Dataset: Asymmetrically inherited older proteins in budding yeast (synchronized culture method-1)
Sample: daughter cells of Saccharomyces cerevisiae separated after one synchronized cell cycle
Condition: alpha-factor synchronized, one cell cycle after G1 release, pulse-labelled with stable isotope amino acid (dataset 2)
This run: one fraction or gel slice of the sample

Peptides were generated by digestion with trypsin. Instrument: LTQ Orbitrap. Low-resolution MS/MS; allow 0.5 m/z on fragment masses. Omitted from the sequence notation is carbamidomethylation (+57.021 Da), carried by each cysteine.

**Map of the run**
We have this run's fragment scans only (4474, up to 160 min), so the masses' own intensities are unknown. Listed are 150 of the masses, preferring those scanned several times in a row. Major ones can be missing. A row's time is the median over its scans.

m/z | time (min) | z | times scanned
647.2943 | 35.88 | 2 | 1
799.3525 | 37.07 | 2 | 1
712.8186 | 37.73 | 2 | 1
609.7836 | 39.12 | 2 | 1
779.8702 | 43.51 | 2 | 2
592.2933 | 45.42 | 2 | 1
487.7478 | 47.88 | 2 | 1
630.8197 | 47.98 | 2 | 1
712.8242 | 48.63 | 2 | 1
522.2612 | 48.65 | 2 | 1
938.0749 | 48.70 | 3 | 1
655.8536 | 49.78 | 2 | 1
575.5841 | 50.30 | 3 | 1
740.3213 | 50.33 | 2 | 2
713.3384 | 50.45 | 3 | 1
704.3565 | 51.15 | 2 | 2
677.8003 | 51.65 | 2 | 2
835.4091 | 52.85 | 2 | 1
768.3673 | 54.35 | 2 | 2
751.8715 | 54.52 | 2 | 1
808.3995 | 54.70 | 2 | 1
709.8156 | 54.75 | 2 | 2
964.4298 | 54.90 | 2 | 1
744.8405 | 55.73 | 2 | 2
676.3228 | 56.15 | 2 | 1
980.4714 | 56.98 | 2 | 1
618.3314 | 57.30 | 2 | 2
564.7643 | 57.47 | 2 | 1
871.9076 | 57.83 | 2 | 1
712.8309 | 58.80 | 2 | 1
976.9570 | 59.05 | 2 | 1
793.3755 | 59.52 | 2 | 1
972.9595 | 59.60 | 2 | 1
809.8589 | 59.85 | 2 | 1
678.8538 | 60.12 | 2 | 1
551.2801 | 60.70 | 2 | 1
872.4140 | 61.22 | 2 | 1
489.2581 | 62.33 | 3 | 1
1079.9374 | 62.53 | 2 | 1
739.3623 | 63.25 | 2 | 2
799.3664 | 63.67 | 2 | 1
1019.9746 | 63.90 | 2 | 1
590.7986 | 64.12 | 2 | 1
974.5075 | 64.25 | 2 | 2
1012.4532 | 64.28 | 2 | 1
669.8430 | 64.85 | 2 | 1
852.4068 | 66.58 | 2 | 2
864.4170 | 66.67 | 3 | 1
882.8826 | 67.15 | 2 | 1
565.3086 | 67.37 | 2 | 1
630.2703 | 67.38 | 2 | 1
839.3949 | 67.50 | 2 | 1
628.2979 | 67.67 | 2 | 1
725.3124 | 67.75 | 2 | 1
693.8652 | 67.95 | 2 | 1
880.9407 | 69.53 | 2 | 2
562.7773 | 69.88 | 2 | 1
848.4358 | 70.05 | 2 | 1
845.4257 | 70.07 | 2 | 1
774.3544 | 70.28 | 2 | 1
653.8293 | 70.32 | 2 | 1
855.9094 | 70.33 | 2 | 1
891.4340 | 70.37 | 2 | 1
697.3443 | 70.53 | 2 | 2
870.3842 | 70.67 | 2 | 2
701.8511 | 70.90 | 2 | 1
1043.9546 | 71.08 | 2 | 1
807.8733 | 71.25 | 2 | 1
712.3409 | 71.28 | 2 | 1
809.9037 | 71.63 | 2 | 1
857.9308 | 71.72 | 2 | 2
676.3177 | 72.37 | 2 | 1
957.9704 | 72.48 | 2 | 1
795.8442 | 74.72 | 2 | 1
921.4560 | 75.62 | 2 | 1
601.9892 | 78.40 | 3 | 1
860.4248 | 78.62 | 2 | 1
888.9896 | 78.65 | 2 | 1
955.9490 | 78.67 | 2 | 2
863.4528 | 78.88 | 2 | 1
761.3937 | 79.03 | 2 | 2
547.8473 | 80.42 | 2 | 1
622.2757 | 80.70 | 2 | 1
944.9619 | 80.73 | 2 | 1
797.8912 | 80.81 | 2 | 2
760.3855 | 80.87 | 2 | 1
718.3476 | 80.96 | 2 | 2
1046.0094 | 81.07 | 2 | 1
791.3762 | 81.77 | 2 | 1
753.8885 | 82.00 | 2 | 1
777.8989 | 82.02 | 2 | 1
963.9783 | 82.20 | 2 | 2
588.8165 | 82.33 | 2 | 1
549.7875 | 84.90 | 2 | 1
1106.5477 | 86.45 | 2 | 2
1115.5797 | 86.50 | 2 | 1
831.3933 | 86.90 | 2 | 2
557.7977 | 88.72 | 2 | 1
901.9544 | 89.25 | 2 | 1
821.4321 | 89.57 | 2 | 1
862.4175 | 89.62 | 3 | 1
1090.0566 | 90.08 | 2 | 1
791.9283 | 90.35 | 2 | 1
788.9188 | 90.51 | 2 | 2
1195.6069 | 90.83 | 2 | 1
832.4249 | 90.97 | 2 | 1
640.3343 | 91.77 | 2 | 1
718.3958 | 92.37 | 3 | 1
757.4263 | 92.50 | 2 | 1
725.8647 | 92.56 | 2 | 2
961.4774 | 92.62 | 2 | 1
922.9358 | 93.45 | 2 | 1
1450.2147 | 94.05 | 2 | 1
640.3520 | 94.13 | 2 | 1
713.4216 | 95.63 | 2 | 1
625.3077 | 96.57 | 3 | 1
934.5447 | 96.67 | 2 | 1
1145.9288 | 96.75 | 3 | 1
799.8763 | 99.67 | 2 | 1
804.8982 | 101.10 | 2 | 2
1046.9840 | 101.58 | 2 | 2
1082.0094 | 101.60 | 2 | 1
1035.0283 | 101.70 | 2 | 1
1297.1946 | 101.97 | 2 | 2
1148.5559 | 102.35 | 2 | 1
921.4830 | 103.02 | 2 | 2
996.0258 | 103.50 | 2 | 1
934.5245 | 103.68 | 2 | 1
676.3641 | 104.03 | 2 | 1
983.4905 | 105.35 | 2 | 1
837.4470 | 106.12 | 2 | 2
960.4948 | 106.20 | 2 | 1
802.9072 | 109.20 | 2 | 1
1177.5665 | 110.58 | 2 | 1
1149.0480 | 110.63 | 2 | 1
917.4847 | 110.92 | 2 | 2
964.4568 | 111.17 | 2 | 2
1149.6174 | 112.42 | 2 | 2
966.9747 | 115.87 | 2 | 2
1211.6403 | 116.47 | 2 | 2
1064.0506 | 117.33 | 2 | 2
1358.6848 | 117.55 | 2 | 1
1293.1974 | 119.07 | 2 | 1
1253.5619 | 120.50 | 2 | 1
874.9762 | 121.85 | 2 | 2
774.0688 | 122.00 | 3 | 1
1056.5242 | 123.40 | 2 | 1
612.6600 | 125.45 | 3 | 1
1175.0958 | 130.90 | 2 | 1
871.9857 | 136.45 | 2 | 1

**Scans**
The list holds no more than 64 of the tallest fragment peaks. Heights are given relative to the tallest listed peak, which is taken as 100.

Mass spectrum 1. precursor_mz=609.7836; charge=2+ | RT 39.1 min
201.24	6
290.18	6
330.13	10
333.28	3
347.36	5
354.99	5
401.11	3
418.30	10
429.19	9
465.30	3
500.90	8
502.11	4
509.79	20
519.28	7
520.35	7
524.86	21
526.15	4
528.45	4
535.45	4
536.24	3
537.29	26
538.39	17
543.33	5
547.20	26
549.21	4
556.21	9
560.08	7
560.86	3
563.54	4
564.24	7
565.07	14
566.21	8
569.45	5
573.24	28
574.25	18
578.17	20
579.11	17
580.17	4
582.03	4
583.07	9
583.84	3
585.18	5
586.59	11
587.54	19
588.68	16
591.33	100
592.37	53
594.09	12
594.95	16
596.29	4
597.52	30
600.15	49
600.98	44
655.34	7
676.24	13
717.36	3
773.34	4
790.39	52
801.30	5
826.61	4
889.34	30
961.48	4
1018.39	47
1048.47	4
Assigned peaks: y2 +DR 290.18, y3 +Q 418.30, y4 +E 547.20, y5 +E 676.24, y6 +N 790.39, y7 +V 889.34, y8 +E 1018.39, y8^2 509.79, b3 +SIE 330.13, b4 +V 429.19, b5 +N 543.33, b7 +EE 801.30, y8-H2O^2 500.90, b5-NH3 526.15, b6-NH3 655.34
Sequence: SIEVNEEQDR
Probability correct: 0.99
Protein: Ribosome assembly protein RRB1 (RRB1, Q04225)

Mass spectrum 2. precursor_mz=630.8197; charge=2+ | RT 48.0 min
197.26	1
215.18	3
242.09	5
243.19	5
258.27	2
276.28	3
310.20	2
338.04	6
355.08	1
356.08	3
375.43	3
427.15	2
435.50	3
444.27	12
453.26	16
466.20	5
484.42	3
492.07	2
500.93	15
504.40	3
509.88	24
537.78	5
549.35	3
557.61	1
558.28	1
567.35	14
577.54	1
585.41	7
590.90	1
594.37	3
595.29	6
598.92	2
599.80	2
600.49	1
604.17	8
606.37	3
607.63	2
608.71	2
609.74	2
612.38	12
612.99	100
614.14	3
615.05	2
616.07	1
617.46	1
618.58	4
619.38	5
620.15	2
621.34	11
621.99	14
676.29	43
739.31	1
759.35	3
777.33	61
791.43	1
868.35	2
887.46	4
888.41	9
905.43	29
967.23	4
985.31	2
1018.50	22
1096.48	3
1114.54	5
Assigned peaks: y2 +EK 276.28, y4 +EV 504.40, y5 +D 619.38, y5^2 310.20, y6 +G 676.29, y7 +T 777.33, y8 +Q 905.43, y8^2 453.26, y9 +I 1018.50, y9^2 509.88, b2 +EI 243.19, b3 +I 356.08, b4 +Q 484.42, b5 +T 585.41, y7-H2O 759.35, y8-H2O 887.46, y8-NH3 888.41, y8-H2O^2 444.27, y9-H2O^2 500.93, b4-H2O 466.20, b5-H2O 567.35, b8-H2O 868.35, b10-H2O 1096.48, a2 215.18, prec-H2O^2 621.99
Sequence: EIIQTGDEVEK
Probability correct: 0.99
Protein: Homoserine dehydrogenase (HOM6, P31116)

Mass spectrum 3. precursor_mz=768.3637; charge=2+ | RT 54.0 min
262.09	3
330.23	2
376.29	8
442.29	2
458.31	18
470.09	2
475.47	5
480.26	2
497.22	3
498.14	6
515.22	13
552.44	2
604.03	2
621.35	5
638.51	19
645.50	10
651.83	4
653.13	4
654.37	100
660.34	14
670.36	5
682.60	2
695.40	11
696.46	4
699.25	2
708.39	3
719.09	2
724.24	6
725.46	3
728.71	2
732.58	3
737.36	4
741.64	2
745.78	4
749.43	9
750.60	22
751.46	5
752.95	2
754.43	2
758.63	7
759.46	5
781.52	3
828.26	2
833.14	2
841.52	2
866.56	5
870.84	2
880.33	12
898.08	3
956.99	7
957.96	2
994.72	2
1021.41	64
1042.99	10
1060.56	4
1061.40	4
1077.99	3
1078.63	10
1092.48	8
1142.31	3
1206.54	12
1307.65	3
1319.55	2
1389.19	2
Assigned peaks: y2 +DK 262.09, y4 +PV 458.31, y5 +Y 621.35, y6 +S 708.39, y9 +PSE 1021.41, y10 +A 1092.48, y11 +N 1206.54, y12^2 +I 660.34, b3 +SEI 330.23, b5 +NA 515.22, b7 +PS 699.25, b8 +E 828.26, b10 +SY 1078.63, b5-H2O 497.22, b5-NH3 498.14, b10-H2O 1060.56
Sequence: SEINAPSESYPVDK
Probability correct: 0.99
Protein: THO complex subunit THP2 (THP2, O13539)

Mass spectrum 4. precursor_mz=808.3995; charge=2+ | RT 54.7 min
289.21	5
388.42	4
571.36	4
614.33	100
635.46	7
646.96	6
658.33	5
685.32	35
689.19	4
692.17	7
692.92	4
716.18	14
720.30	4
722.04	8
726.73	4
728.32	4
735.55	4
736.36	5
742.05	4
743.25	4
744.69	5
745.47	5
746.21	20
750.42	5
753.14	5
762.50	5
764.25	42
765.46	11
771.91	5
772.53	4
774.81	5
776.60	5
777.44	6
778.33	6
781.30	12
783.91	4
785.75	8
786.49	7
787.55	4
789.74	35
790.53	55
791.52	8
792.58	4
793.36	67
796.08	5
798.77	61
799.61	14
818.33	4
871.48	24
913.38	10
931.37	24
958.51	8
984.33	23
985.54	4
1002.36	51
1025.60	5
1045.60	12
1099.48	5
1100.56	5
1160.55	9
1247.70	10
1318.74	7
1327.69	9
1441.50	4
Assigned peaks: y2 +NR 289.21, y3 +V 388.42, y5 +PE 614.33, y6 +A 685.32, y8 +GE 871.48, y9 +S 958.51, y10 +S 1045.60, y11 +D 1160.55, y12 +S 1247.70, y13 +A 1318.74, y14^2 +I 716.18, b6 571.36, b7 +S 658.33, b8 +S 745.47, b10 +GE 931.37, b11 +A 1002.36, b12 +P 1099.48, b14 +EV 1327.69, b10-H2O 913.38, b11-H2O 984.33
Sequence: LAIASDSSGEAPEVNR
Probability correct: 0.99
Protein: Large ribosomal subunit protein uL22m (MRPL22, P53881)

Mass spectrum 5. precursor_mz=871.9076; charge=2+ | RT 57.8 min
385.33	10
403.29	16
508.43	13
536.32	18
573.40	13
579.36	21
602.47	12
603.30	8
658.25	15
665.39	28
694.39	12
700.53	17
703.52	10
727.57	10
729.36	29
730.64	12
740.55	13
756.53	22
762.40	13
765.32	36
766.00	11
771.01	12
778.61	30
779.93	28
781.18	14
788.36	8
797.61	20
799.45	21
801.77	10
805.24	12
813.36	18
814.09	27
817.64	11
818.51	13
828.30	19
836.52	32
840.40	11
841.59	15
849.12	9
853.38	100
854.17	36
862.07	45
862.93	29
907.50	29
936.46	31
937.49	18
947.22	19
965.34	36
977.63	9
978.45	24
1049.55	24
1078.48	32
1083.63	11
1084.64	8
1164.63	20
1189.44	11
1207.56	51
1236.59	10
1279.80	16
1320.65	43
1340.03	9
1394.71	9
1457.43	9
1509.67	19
Assigned peaks: y5 579.36, y6 +D 694.39, y7 +A 765.32, y9 +EA 965.34, y10 +L 1078.48, y11 +E 1207.56, y12 +L 1320.65, y13^2 +H 729.36, y14^2 +T 779.93, b5 536.32, b6 +E 665.39, b7 +L 778.61, b8 +E 907.50, b9 +A 978.45, b10 +A 1049.55, b11 +D 1164.63, b13 +DD 1394.71, b14 +D 1509.67, a5 508.43, y15^2 or y8 836.52
Sequence: ALTHLELEAADDDDSK
Probability correct: 0.99
Protein: 2-(3-amino-3-carboxypropyl)histidine synthase subunit 2 (DPH2, P32461)

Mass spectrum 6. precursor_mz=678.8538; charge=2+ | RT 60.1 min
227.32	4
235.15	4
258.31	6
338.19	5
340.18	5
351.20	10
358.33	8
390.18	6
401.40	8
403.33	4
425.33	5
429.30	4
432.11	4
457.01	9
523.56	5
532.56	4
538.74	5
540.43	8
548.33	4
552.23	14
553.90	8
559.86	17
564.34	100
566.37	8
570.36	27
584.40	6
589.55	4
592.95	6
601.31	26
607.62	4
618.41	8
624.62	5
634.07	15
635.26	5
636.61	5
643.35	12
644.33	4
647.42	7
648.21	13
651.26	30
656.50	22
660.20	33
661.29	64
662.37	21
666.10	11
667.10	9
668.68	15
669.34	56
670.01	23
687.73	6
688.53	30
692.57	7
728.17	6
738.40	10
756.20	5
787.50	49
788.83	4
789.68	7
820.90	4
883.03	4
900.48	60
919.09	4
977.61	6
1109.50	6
Assigned peaks: y3 +NEK 390.18, y5 +PN 601.31, y6 +S 688.53, y7 +V 787.50, y8 +I 900.48, b3 +EDL 358.33, b4 +V 457.01, b5 +I 570.36, b6 +V 669.34, y2-H2O 258.31, y5-NH3 584.40, b3-H2O 340.18, b5-H2O 552.23, b6-H2O 651.26, b7-H2O 738.40, a4 429.30, prec-H2O^2 670.01
Sequence: EDLVIVSPNNEK
Probability correct: 0.99
Protein: Protein HRI1 (HRI1, Q05905)

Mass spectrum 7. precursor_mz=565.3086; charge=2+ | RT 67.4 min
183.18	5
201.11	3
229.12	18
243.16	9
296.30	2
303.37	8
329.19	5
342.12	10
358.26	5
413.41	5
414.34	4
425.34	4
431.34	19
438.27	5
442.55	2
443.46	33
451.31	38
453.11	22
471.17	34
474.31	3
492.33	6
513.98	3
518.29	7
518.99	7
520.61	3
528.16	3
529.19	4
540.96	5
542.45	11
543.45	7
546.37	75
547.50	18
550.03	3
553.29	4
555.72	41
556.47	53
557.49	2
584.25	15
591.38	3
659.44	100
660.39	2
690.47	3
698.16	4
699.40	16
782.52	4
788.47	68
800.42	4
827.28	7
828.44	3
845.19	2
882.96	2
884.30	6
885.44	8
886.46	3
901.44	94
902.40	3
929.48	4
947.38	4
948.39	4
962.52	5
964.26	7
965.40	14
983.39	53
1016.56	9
Assigned peaks: y3 +GVK 303.37, y4 +Q 431.34, y5 +D 546.37, y6 +I 659.44, y7 +E 788.47, y8 +L 901.44, y8^2 451.31, y9 +D 1016.56, b2 +LD 229.12, b3 +L 342.12, b4 +E 471.17, b5 +I 584.25, b6 +D 699.40, b9 +QGV 983.39, y5-NH3 529.19, b4-H2O 453.11, b9-H2O 965.40, a2 201.11, prec-H2O^2 556.47, y5 isotope 547.50, y6 isotope 660.39, y8 isotope 902.40
Sequence: LDLEIDQGVK
Probability correct: 0.99
Protein: ER membrane protein complex subunit 1 (EMC1, P25574)

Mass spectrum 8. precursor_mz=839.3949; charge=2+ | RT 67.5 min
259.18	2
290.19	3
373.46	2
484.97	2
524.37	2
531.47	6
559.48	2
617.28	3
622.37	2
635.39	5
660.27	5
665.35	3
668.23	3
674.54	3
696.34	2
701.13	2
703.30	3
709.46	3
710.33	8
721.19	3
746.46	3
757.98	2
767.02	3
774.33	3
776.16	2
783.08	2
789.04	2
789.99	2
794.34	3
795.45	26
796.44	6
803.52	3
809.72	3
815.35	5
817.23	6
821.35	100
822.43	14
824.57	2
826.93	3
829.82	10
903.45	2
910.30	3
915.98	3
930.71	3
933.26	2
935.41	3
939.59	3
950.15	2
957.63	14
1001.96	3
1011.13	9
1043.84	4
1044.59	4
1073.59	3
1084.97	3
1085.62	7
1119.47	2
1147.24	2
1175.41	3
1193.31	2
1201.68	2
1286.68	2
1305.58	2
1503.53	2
Assigned peaks: y5 531.47, y6 +E 660.27, y9 +PEA 957.63, b6 721.19, b12 1305.58, b14 +VV 1503.53, y9-H2O 939.59, y12-H2O 1286.68, b6-H2O 703.30, a10 1119.47
Sequence: EIMEMSPEAEGTVVR
Probability correct: 0.90
Protein: Antiviral helicase SKI2 (SKI2, P35207)

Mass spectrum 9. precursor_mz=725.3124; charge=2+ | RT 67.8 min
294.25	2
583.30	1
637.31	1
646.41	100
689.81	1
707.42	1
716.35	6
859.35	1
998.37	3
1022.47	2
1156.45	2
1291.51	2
Assigned peaks: y2 +FK 294.25, y5 +SSD 583.30, y7 +EF 859.35, y8 +Y 1022.47, y11 +PGD 1291.51, y11^2 646.41, b11 1156.45, prec-H2O^2 716.35
Sequence: ASPGDYEFSSDFK
Probability correct: 0.99
Protein: Nucleotide exchange factor SIL1 (SIL1, Q08199)

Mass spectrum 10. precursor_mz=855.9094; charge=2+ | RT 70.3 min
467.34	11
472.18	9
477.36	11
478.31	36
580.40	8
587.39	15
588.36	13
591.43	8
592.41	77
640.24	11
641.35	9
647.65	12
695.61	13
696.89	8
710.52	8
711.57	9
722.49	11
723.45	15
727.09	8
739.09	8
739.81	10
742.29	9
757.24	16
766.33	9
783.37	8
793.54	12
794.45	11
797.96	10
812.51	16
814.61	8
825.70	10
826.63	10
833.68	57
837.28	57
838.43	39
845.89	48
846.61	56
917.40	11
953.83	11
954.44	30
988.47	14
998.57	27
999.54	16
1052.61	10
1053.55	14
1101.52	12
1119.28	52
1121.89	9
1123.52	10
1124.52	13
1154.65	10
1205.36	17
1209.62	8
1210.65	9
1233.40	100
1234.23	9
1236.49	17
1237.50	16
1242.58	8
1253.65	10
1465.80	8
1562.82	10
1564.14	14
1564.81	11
Assigned peaks: y4 478.31, y5 +N 592.41, y6 +M 723.45, y8 +CA 954.44, y9 +V 1053.55, y10 +A 1124.52, y11 +E 1253.65, y15^2 812.51, b6 587.39, b8 +AV 757.24, b9 +C 917.40, b10 +A 988.47, b11 +M 1119.28, b12 +N 1233.40, y11-NH3 1236.49, b7-H2O 640.24, b11-H2O 1101.52, prec-H2O^2 846.61, b12 isotope 1234.23, y11-NH3 isotope 1237.50
Sequence: SEVAAEAVCAMNPDLK[Label:13C(6)]
Probability correct: 0.99
Protein: Ubiquitin-activating enzyme E1 1 (UBA1, P22515)

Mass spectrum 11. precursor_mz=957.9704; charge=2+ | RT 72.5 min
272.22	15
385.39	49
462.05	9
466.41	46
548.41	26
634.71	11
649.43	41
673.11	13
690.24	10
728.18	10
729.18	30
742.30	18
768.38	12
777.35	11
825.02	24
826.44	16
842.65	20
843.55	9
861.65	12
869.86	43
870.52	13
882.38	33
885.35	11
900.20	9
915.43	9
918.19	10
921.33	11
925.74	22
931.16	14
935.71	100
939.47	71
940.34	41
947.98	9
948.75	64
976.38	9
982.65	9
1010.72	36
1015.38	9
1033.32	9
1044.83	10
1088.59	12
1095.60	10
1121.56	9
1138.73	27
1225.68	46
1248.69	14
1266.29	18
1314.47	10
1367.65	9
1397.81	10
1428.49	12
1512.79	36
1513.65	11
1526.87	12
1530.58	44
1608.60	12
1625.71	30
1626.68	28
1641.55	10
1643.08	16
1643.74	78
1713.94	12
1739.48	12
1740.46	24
Assigned peaks: y6 768.38, y7 +N 882.38, y8 +Q 1010.72, y10 +GA 1138.73, y11 +S 1225.68, b6 690.24, b7 +S 777.35, b10 +GAQ 1033.32, y10-NH3 1121.56, b6-NH3 673.11, b10-H2O 1015.38, prec-H2O^2 948.75
Sequence: IDTDNMSGAQNLTYIPR[Label:13C(6)]
Probability correct: 0.80
Protein: Transcription initiation factor IIB (SUA7, P29055), if the peptide is right

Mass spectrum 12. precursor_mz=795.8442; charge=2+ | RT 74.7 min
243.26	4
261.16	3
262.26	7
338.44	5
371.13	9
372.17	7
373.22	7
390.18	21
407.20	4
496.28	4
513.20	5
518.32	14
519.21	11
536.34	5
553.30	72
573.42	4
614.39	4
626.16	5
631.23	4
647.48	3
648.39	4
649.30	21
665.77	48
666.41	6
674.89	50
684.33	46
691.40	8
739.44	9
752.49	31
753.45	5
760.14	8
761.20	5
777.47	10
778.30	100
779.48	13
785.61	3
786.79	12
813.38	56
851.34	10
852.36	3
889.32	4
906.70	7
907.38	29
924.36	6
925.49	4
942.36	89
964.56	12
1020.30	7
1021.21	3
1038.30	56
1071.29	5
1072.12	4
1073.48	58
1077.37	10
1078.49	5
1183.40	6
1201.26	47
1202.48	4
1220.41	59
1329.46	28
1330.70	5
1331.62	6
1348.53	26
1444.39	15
Assigned peaks: y2 +DK 262.26, y3 +Q 390.18, y4 +Y 553.30, y5 +M 684.33, y6 +E 813.38, y6^2 407.20, y7 +E 942.36, y8 +M 1073.48, y9 +F 1220.41, y10 +Q 1348.53, y10^2 674.89, y11^2 +E 739.44, b2 +IE 243.26, b3 +Q 371.13, b4 +F 518.32, b5 +M 649.30, b6 +E 778.30, b7 +E 907.38, b8 +M 1038.30, b9 +Y 1201.26, b10 +Q 1329.46, b11 +D 1444.39, y4-NH3 536.34, y7-H2O 924.36, y10-NH3 1331.62, b5-H2O 631.23, b6-H2O 760.14, b7-H2O 889.32, b8-H2O 1020.30, b9-H2O 1183.40, prec-H2O^2 786.79, b6 isotope 779.48, y7-H2O isotope 925.49, b8-H2O isotope 1021.21
Sequence: IEQFMEEMYQDK
Probability correct: 0.99
Protein: Squalene synthase ERG9 (ERG9, P29704)

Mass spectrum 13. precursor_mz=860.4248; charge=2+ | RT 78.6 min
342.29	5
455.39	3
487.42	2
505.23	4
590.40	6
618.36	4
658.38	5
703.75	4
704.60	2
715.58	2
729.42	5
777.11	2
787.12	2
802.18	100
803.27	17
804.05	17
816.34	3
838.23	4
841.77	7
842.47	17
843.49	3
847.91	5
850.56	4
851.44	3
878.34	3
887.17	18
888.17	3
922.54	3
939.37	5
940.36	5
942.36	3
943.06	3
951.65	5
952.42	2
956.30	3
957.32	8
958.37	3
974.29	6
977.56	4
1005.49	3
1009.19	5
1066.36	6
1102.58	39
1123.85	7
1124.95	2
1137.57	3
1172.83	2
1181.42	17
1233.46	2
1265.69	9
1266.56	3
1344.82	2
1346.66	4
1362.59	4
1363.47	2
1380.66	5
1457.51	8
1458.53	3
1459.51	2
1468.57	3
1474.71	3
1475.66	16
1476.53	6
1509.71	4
Assigned peaks: y4 487.42, y7 +PEE 842.47, y8 +Y 1005.49, y9 +P 1102.58, y10 +Y 1265.69, y11 +D 1380.66, y12 +E 1509.71, b4 455.39, b5 +Y 618.36, b7 +PY 878.34, b10 +PEE 1233.46, b11 +I 1346.66, y11-H2O 1362.59, b8-H2O 957.32, a5 590.40, y7 isotope 843.49, b8-H2O isotope 958.37, y10 isotope 1266.56, y11-H2O isotope 1363.47
Sequence: IPEDYPYPEEILNK
Probability correct: 0.99
Protein: Probable kynurenine--oxoglutarate transaminase BNA3 (BNA3, P47039)

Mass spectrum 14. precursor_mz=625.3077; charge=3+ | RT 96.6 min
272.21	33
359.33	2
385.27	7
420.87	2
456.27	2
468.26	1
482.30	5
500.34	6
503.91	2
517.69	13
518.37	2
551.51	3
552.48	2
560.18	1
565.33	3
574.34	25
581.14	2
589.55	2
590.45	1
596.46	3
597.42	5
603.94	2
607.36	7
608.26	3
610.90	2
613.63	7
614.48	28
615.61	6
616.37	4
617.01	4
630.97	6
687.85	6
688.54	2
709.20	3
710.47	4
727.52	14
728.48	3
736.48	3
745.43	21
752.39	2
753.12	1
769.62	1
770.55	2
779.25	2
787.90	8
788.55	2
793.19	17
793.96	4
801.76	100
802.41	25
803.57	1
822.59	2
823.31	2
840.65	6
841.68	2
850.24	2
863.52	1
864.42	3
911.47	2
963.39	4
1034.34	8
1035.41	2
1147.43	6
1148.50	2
Assigned peaks: y2 +PR 272.21, y3 +L 385.27, y4 +D 500.34, y5 +N 614.48, y6 +L 727.52, y7 +L 840.65, y8 +A 911.47, b7 864.42, b8 +V 963.39, b9 +A 1034.34, b9^2 517.69, b10 +L 1147.43, b10^2 574.34, b11^2 +L 630.97, b12^2 +N 687.85, b14^2 +DL 801.76, y5-NH3 597.42, y6-NH3 710.47, b14-H2O^2 793.19, y5 isotope 615.61, y6 isotope 728.48, y7 isotope 841.68, b9 isotope 1035.41, b10 isotope 1148.50
Sequence: DHDYFGEVALLNDLPR
Probability correct: 0.99
Protein: cAMP-dependent protein kinase regulatory subunit (BCY1, P07278)

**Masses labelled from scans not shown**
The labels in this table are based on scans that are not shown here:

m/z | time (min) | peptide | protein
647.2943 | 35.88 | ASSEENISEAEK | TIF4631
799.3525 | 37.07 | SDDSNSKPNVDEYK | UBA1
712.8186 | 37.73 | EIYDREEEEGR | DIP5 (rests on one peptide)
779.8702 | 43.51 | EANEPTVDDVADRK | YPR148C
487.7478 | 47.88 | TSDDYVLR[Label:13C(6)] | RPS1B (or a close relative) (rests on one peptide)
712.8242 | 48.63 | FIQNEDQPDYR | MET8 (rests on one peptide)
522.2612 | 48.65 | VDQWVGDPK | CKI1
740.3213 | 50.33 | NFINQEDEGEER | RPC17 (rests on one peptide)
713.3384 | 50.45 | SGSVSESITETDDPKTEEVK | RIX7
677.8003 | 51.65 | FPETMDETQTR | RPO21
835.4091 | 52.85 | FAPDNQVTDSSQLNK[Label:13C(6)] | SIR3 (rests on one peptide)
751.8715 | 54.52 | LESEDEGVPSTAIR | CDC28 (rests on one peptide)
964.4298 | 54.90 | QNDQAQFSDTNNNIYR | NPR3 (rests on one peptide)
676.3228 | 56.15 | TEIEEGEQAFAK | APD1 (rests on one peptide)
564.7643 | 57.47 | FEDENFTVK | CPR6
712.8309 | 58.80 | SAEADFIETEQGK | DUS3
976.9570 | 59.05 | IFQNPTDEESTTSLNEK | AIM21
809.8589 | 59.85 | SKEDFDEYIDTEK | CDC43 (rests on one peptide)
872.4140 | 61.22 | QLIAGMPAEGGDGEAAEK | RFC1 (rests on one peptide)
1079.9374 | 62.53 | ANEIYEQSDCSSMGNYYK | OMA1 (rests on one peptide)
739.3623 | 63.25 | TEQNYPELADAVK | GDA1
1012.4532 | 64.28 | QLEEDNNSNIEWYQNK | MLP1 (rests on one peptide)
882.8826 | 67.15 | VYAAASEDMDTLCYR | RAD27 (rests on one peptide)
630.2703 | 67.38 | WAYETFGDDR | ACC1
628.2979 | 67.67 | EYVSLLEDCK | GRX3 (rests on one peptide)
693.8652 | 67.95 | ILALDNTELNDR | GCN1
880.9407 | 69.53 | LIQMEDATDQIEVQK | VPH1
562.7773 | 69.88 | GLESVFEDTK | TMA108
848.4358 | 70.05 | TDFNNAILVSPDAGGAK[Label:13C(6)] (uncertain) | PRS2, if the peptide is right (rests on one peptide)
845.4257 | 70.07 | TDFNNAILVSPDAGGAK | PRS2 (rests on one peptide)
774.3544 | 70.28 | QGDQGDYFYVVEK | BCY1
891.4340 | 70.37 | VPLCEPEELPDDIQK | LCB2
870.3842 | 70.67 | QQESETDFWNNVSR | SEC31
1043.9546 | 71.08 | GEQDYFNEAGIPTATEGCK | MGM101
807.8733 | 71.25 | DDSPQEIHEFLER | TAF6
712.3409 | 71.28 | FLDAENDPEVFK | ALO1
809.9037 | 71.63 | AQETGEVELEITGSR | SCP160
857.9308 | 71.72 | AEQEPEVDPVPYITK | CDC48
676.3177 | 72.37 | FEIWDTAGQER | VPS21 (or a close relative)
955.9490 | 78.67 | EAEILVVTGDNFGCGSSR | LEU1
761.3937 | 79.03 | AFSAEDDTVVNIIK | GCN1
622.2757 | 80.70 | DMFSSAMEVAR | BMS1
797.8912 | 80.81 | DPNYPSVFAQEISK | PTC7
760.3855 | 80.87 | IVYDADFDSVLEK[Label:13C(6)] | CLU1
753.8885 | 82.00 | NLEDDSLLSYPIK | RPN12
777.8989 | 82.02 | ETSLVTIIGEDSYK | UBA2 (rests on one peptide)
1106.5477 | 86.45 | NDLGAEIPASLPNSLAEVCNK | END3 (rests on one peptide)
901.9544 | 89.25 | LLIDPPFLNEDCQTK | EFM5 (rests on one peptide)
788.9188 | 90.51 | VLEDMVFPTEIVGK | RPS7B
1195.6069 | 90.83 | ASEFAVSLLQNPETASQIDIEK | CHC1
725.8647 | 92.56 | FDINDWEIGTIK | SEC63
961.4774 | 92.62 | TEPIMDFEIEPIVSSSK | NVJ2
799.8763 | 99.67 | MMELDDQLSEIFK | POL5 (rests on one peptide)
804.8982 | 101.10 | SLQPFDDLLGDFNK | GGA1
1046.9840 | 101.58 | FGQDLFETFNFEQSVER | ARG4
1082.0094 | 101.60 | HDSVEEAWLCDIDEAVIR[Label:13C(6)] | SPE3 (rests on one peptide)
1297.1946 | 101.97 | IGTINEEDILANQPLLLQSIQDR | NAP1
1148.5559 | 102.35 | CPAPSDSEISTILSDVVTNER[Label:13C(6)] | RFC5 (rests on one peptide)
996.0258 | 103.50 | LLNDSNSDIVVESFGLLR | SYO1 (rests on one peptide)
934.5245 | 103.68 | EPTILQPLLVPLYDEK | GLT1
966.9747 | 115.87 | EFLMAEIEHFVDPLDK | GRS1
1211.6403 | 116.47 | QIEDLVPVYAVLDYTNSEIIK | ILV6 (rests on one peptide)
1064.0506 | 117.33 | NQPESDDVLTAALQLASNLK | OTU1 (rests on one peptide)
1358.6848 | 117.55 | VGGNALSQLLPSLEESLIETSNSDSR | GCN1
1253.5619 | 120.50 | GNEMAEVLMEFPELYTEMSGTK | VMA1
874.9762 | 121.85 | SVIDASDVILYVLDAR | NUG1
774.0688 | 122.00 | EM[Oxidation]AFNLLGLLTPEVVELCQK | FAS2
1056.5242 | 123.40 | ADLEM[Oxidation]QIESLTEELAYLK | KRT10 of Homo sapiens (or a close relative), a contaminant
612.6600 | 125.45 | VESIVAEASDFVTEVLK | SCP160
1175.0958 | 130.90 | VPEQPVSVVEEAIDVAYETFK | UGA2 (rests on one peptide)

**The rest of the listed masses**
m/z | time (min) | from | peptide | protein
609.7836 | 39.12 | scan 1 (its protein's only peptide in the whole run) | SIEVNEEQDR | RRB1 (rests on one peptide)
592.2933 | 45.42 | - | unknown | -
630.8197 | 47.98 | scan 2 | EIIQTGDEVEK | HOM6
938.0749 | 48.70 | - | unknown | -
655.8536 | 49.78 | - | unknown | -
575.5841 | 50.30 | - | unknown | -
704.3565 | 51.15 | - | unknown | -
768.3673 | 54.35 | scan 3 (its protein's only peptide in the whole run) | SEINAPSESYPVDK | THP2 (rests on one peptide)
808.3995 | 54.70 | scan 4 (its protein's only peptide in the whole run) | LAIASDSSGEAPEVNR | MRPL22 (rests on one peptide)
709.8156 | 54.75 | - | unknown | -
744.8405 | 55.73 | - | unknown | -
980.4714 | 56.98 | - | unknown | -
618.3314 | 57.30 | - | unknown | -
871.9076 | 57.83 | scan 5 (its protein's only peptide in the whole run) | ALTHLELEAADDDDSK | DPH2 (rests on one peptide)
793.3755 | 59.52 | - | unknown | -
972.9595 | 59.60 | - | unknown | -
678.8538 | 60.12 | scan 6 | EDLVIVSPNNEK | HRI1
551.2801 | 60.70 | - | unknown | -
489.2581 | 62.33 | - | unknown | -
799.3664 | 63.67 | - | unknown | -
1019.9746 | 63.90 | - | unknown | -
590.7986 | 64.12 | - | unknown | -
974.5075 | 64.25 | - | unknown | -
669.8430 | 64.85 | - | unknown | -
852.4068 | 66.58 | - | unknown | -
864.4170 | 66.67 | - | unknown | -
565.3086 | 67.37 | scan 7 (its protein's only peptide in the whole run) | LDLEIDQGVK | EMC1 (rests on one peptide)
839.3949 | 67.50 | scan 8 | EIMEMSPEAEGTVVR | SKI2
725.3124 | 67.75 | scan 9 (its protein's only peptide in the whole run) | ASPGDYEFSSDFK | SIL1 (rests on one peptide)
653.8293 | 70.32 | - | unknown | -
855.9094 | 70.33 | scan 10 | SEVAAEAVCAMNPDLK[Label:13C(6)] | UBA1
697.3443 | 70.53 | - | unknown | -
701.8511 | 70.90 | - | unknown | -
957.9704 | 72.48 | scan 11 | IDTDNMSGAQNLTYIPR[Label:13C(6)] (uncertain) | SUA7, if the peptide is right
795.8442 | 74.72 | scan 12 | IEQFMEEMYQDK | ERG9
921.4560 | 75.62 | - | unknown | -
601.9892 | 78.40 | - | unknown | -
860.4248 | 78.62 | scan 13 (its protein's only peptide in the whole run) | IPEDYPYPEEILNK | BNA3 (rests on one peptide)
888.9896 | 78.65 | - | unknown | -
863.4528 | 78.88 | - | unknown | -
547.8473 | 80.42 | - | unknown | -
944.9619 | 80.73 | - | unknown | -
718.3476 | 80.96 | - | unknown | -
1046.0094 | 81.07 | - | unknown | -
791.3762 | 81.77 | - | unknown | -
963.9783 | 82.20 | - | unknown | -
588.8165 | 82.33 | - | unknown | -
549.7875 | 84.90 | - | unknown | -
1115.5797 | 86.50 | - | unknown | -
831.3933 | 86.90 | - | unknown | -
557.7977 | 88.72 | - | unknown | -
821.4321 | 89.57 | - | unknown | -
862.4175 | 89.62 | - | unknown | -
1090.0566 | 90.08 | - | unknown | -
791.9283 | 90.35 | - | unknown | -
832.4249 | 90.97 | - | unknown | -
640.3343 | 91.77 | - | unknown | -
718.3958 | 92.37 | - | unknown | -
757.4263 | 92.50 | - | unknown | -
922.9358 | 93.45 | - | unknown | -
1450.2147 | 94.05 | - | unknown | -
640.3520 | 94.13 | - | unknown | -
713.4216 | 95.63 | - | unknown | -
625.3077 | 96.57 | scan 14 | DHDYFGEVALLNDLPR | BCY1
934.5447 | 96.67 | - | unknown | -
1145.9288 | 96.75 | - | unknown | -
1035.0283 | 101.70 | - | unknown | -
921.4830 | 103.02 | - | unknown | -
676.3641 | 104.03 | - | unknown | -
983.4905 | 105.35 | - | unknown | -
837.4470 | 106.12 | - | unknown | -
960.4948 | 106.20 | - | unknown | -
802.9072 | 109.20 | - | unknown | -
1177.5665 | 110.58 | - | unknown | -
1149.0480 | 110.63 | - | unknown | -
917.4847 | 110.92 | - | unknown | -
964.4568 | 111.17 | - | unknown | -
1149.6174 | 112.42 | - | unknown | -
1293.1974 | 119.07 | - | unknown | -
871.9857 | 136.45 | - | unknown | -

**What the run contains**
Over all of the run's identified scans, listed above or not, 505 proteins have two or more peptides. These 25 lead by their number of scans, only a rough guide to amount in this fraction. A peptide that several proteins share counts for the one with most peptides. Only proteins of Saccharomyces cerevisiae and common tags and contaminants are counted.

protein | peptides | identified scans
Peroxiredoxin AHP1 (AHP1, P38013) | 3 | 51
Pyruvate kinase 1 (CDC19, P00549) | 5 | 49
Phosphoglycerate kinase (PGK1, P00560) | 6 | 46
Heat shock protein SSA2 (SSA2, P10592) | 10 | 44
Ribosome-associated molecular chaperone SSB2 (SSB2, P40150) (or a close relative) | 8 | 42
Pyruvate decarboxylase isozyme 1 (PDC1, P06169) | 3 | 39
Phosphoglycerate mutase 1 (GPM1, P00950) | 2 | 29
ATP-dependent molecular chaperone HSC82 (HSC82, P15108) (or a close relative) | 7 | 23
Elongation factor 2 (EFT1, P32324) | 12 | 21
Heat shock protein homolog SSE1 (SSE1, P32589) | 5 | 16
Keratin, type I cytoskeletal 10 (KRT10, P13645, Homo sapiens), a common contaminant | 6 | 15
eIF-2-alpha kinase activator GCN1 (GCN1, P33892) | 12 | 14
Leucine--tRNA ligase, cytoplasmic (CDC60, P26637) | 9 | 12
Fatty acid synthase subunit beta (FAS1, P07149) | 8 | 12
Acetyl-CoA carboxylase (ACC1, Q00955) | 8 | 11
Elongation factor 3A (YEF3, P16521) | 6 | 11
Enolase 2 (ENO2, P00925) | 6 | 11
Large ribosomal subunit protein eL22A (RPL22A, P05749) | 2 | 11
Glycine--tRNA ligase 1, mitochondrial (GRS1, P38088) | 8 | 10
Protein transport protein SEC31 (SEC31, P38968) | 8 | 10
ATP-dependent 6-phosphofructokinase subunit alpha (PFK1, P16861) | 7 | 10
Clustered mitochondria protein 1 (CLU1, Q03690) | 7 | 10
Fatty acid synthase subunit alpha (FAS2, P19097) | 6 | 10
Eukaryotic translation initiation factor 4B (TIF3, P34167) | 6 | 10
ATP-dependent 6-phosphofructokinase subunit beta (PFK2, P16862) | 5 | 10